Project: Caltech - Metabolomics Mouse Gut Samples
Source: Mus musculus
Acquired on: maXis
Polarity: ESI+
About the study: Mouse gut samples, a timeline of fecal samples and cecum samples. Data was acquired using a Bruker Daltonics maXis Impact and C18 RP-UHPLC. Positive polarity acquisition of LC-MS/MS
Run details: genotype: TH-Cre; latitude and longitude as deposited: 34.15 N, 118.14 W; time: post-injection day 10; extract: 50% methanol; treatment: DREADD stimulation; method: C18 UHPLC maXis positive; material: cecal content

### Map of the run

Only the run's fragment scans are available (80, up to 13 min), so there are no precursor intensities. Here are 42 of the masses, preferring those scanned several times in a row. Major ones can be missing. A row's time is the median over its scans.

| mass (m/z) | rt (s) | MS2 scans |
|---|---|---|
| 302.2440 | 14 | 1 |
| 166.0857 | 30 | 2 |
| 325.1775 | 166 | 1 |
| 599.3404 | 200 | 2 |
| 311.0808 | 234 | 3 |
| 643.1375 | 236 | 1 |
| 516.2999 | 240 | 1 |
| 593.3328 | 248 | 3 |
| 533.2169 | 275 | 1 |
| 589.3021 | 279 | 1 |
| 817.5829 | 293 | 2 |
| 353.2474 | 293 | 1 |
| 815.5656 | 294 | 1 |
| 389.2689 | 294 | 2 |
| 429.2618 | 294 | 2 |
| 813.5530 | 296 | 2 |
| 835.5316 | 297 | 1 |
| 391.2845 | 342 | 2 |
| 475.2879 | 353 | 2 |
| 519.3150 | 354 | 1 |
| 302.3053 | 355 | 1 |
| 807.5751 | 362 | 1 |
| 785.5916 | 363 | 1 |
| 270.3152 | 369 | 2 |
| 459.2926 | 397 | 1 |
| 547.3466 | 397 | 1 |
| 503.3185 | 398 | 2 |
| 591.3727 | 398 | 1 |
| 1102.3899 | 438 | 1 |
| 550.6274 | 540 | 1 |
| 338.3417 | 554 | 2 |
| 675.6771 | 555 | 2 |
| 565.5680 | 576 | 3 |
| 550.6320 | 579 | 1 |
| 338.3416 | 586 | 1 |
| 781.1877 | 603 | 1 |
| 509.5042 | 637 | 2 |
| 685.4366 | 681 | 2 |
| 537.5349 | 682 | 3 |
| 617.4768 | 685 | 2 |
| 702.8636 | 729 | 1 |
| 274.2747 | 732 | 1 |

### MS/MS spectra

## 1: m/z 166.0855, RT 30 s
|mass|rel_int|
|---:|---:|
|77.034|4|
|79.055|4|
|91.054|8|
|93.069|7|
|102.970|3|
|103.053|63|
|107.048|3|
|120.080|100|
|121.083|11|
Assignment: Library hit: Phenylalanine; C9H11NO2; [M+H]+; NC(Cc1ccccc1)C(=O)O. No standard was run, so an isomer is possible. Compound class: Carboxylic acids and derivatives.
Annotated peaks: 91.054 = C7H7+ benzyl/tropylium; 93.069 = C7H9+ (*Cc1ccccc1); 103.053 = C8H7+ (loss of CH5NO2); 107.048 = C7H7O+ (loss of C2H5NO); 120.080 = C8H10N+ phenylalanine immonium

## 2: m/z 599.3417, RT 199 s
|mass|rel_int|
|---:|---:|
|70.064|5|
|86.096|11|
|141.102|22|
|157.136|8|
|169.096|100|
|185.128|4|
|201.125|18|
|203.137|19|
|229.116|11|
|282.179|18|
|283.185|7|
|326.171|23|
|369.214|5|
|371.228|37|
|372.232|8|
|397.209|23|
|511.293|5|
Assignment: Likely formula C27H46N6O9 ([M+H]+, ion C27H47N6O9+). Class: Polypeptides.
Annotated peaks: 70.064 = C4H8N+; 86.096 = C5H12N+; 141.102 = C7H13N2O+; 169.096 = C8H13N2O2+; 185.128 = C9H17N2O2+; 201.125 = C12H15N3+•; 229.116 = C8H15N5O3+•; 282.179 = C14H24N3O3+; 371.228 = C17H31N4O5+; 397.209 = C20H31NO7+•

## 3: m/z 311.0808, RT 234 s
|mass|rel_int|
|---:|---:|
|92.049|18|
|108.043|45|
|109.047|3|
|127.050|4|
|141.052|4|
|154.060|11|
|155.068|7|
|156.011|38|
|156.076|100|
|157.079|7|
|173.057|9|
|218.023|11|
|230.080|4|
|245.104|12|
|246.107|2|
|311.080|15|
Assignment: Likely Sulfadimethoxine, COc1cc(NS(=O)(=O)c2ccc(N)cc2)nc(OC)n1 (C12H14N4O4S, [M+H]+). Class: Benzene and substituted derivatives.
Annotated peaks: 92.049 = C6H6N+ (*c1ccc(N)cc1); 108.043 = C6H6NO+; 127.050 = C5H7N2O2+ (loss of C7H8N2O2S); 154.060 = C6H8N3O2+ (*Nc1cc(OC)nc(OC)n1); 156.011 = C6H6NO2S+ (*S(=O)(=O)c1ccc(N)cc1); 156.076 = C6H10N3O2+ (*Nc1cc(OC)nc(OC)n1); 218.023 = C6H8N3O4S+ (*S(=O)(=O)Nc1cc(OC)nc(OC)n1); 311.080 = C12H15N4O4S+ precursor
Ranked candidates for C12H14N4O4S [M+H]+: Sulfadimethoxine, COc1cc(NS(=O)(=O)c2ccc(N)cc2)nc(OC)n1: 0.79; sulphamoprine, COc1cc(OC)nc(NS(=O)(=O)c2ccc(N)cc2)n1: 0.09; Sulfadoxine, COc1ncnc(NS(=O)(=O)c2ccc(N)cc2)c1OC: 0.05; none of these: 0.07

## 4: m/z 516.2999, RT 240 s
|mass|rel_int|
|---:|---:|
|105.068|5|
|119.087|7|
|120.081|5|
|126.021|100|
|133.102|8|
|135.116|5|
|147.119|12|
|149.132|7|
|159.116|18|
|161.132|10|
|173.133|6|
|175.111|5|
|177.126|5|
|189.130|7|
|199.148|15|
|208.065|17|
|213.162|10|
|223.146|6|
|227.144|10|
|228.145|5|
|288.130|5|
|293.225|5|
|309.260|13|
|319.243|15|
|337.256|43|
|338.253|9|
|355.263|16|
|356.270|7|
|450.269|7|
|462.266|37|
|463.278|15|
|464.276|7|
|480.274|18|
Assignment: Likely formula C26H45NO7S ([M+H]+, ion C26H46NO7S+). Class: Steroids and steroid derivatives.
Annotated peaks: 120.081 = C8H10N+; 126.021 = C2H8NO3S+; 135.116 = C10H15+; 147.119 = C8H19S+; 149.132 = C11H17+; 159.116 = C12H15+; 161.132 = C12H17+; 173.133 = C13H17+; 175.111 = C12H15O+; 177.126 = C12H17O+; 189.130 = C10H21OS+; 213.162 = C16H21+; 223.146 = C17H19+; 227.144 = C13H23OS+; 309.260 = C20H37S+; 319.243 = C21H35S+ (loss of C5H11NO7); 337.256 = C17H37O6+ (loss of C9H9NOS); 338.253 = C16H36NO6+ (loss of C10H10OS); 462.266 = C26H40NO4S+ (loss of 3 H2O); 480.274 = C26H42NO5S+ (loss of 2 H2O)

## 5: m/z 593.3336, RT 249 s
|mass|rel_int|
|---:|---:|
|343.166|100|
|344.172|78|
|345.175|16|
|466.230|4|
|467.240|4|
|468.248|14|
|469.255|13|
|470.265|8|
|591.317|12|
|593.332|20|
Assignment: Likely formula C33H44N4O6 ([M+H]+, ion C33H45N4O6+). Class: Tetrapyrroles and derivatives.
Annotated peaks: 343.166 = C22H21N3O+•; 344.172 = C19H24N2O4+•; 467.240 = C28H35O6+ (loss of C5H10N4); 468.248 = C26H34N3O5+ (loss of C7H11NO); 593.332 = C33H45N4O6+ precursor
Ranked candidates for C33H44N4O6 [M+H]+: CCC1=C(C)C(=O)NC1CC1=NC(=Cc2[nH]c(CC3NC(=O)C(CC)C3C)c(C)c2CCC(=O)O)C(CCC(=O)O)=C1C (in silico): 0.12; CCC=C(C)C(Cc1[nH]c(C=C2N=C(CC3NC(=O)C(C)=C3CC)C(C)=C2CCC(=O)O)c(CCC(=O)O)c1C)NC=O: 0.04; none of these: 0.84

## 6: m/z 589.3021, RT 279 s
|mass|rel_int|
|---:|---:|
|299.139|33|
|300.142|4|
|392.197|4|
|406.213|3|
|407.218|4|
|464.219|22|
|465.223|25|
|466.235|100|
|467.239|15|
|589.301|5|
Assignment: Likely formula C33H40N4O6 ([M+H]+, ion C33H41N4O6+). Class: Tetrapyrroles and derivatives.
Annotated peaks: 464.219 = C31H30NO3+; 465.223 = C26H31N3O5+•; 466.235 = C31H32NO3+ (loss of C2H9N3O3); 589.301 = C33H41N4O6+ precursor
Ranked candidates for C33H40N4O6 [M+H]+: CC=C1C(=CC2=NC(=Cc3[nH]c(CC4NC(=O)C(CC)=C4C)c(C)c3CCC(=O)O)C(CCC(=O)O)=C2C)NC(=O)C1C (in silico): 0.12; none of these: 0.88

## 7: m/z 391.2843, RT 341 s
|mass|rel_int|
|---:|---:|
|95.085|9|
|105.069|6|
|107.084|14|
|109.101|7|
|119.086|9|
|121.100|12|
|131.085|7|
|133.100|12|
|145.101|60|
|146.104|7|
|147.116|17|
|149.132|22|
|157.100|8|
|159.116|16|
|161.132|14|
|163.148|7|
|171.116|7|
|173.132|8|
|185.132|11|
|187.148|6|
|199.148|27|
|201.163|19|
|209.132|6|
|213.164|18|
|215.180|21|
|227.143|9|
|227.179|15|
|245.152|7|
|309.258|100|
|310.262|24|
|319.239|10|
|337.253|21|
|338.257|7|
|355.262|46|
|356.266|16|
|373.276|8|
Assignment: [M+H]+, C24H38O4, C(C)(CCC(=O)O)C1CCC2C3CCC4CC(O)CCC4(C)C3CC(=O)C12C, 12-Ketolithocholic acid [level 2]. Class: Lipids and lipid-like molecules > Steroids and steroid derivatives.
Annotated peaks: 95.085 = C7H11+; 105.069 = C8H9+; 107.084 = C8H11+; 109.101 = C8H13+; 119.086 = C9H11+; 121.100 = C9H13+; 131.085 = C10H11+; 133.100 = C10H13+; 145.101 = C11H13+; 147.116 = C11H15+; 149.132 = C11H17+; 157.100 = C12H13+; 159.116 = C12H15+; 161.132 = C12H17+; 163.148 = C12H19+; 171.116 = C13H15+; 173.132 = C13H17+; 185.132 = C14H17+; 187.148 = C14H19+; 199.148 = C15H19+ (loss of C9H20O4); 201.163 = C15H21+ (loss of C9H18O4); 209.132 = C16H17+; 227.179 = C17H23+ (loss of C7H16O4); 245.152 = C16H21O2+ (loss of C8H18O2); 355.262 = C24H35O2+ (loss of 2 H2O)

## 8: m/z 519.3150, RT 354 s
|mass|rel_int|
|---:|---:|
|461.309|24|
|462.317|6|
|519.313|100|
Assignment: Tentatively CCCCCCCCOCCOCCOCCOCCOCCOCCOCCOCC(=O)O (C24H48O10, [M+Na]+). Class: Carboxylic acids and derivatives.
Annotated peaks: 461.309 = C24H45O8+; 519.313 = C24H48NaO10+ precursor
Ranked candidates for C24H48O10 [M+Na]+: CCCCCCCCOCCOCCOCCOCCOCCOCCOCCOCC(=O)O: 0.60; none of these: 0.40

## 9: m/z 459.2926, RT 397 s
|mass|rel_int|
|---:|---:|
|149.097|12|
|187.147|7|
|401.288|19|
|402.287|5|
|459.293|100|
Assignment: Likely formula C22H44O8 ([M+Na]+, ion C22H44NaO8+).
Annotated peaks: 187.147 = C14H19+; 401.288 = C22H41O6+; 459.293 = C22H44NaO8+ precursor
Ranked candidates for C22H44O8 [M+Na]+: CCCCCCCCCCOCCOCCOCCOCCOCCOCC(=O)O: 0.45; none of these: 0.55

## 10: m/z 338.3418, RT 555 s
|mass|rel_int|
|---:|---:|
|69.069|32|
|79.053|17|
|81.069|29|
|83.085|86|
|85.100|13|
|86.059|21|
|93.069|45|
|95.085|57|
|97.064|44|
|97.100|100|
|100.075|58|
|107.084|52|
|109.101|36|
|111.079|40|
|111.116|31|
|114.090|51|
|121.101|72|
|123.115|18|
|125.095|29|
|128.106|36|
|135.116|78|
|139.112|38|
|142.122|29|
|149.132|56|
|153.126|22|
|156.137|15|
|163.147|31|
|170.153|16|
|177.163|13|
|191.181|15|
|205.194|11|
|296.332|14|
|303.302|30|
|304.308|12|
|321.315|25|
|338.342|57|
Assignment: Likely formula C22H43NO ([M+H]+, ion C22H44NO+). Class: Fatty Acyls.
Annotated peaks: 69.069 = C5H9+; 79.053 = C6H7+; 81.069 = C6H9+; 83.085 = C6H11+; 85.100 = C6H13+; 86.059 = C4H8NO+; 93.069 = C7H9+; 95.085 = C7H11+; 97.064 = C6H9O+; 97.100 = C7H13+; 100.075 = C5H10NO+; 109.101 = C8H13+; 111.079 = C7H11O+; 111.116 = C8H15+; 114.090 = C6H12NO+; 121.101 = C9H13+; 125.095 = C8H13O+; 128.106 = C7H14NO+; 135.116 = C10H15+; 139.112 = C9H15O+ (loss of C13H29N); 142.122 = C8H16NO+ (loss of C14H28); 149.132 = C11H17+; 153.126 = C10H17O+ (loss of C12H27N); 156.137 = C9H18NO+ (loss of C13H26); 163.147 = C12H19+; 170.153 = C10H20NO+ (loss of C12H24); 177.163 = C13H21+; 303.302 = C22H39+ (loss of H2O + NH3); 338.342 = C22H44NO+ precursor

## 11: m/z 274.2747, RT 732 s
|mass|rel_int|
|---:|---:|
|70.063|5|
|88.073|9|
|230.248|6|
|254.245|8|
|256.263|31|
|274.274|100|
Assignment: Likely formula C16H35NO2 ([M+H]+, ion C16H36NO2+).
Annotated peaks: 256.263 = C16H34NO+ (loss of H2O); 274.274 = C16H36NO2+ precursor
Ranked candidates for C16H35NO2 [M+H]+: Lauryldiethanolamine, CCCCCCCCCCCCN(CCO)CCO: 0.32; none of these: 0.68

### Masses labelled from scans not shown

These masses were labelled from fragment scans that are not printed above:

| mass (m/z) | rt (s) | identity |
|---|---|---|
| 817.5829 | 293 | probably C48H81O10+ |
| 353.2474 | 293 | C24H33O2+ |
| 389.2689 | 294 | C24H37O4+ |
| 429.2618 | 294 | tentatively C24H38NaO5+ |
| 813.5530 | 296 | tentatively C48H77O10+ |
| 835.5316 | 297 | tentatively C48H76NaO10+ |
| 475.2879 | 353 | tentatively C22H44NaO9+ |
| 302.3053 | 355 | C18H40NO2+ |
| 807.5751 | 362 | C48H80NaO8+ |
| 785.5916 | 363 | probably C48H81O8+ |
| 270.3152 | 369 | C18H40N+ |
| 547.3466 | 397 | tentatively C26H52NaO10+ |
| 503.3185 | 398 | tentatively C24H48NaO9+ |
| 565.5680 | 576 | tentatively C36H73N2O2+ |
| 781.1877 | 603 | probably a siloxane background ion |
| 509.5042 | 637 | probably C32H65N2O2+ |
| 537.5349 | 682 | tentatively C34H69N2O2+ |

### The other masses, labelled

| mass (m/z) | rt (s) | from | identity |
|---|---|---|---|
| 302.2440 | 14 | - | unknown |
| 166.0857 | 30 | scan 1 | putatively Phenylalanine, C9H11NO2 [M+H]+ |
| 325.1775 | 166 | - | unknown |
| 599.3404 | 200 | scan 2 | probably C27H46N6O9 [M+H]+ |
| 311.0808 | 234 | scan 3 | likely Sulfadimethoxine, C12H14N4O4S [M+H]+, often an added standard |
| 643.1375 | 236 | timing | probably [2M+Na]+ of the molecule that gives 311.0808 (likely Sulfadimethoxine), often an added standard |
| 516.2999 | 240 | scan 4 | probably C26H45NO7S [M+H]+ |
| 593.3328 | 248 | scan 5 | probably C33H44N4O6 [M+H]+ |
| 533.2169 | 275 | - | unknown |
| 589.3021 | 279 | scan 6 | probably C33H40N4O6 [M+H]+ |
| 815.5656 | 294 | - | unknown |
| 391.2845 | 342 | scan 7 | putatively 12-Ketolithocholic acid, C24H38O4 [M+H]+ |
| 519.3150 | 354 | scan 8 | tentatively CCCCCCCCOCCOCCOCCOCCOCCOCCOCCOCC(=O)O, C24H48O10 [M+Na]+, usually a lab contaminant |
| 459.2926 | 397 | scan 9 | probably C22H44O8 [M+Na]+ |
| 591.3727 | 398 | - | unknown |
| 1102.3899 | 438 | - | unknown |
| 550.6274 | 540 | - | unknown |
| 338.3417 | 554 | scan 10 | probably C22H43NO [M+H]+ |
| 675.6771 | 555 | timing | probably [2M+H]+ of the molecule that gives 338.3417 (C22H43NO) |
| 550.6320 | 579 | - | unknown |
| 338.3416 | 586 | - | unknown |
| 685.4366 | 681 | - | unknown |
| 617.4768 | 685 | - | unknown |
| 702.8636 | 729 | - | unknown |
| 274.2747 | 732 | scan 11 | probably C16H35NO2 [M+H]+ |

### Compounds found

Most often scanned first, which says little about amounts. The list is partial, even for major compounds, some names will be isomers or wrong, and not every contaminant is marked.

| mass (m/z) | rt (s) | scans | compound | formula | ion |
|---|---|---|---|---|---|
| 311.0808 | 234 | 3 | likely Sulfadimethoxine, often an added standard | C12H14N4O4S | [M+H]+ |
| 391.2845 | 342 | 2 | putatively 12-Ketolithocholic acid | C24H38O4 | [M+H]+ |
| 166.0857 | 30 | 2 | putatively Phenylalanine | C9H11NO2 | [M+H]+ |
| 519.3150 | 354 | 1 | tentatively CCCCCCCCOCCOCCOCCOCCOCCOCCOCCOCC(=O)O, usually a lab contaminant | C24H48O10 | [M+Na]+ |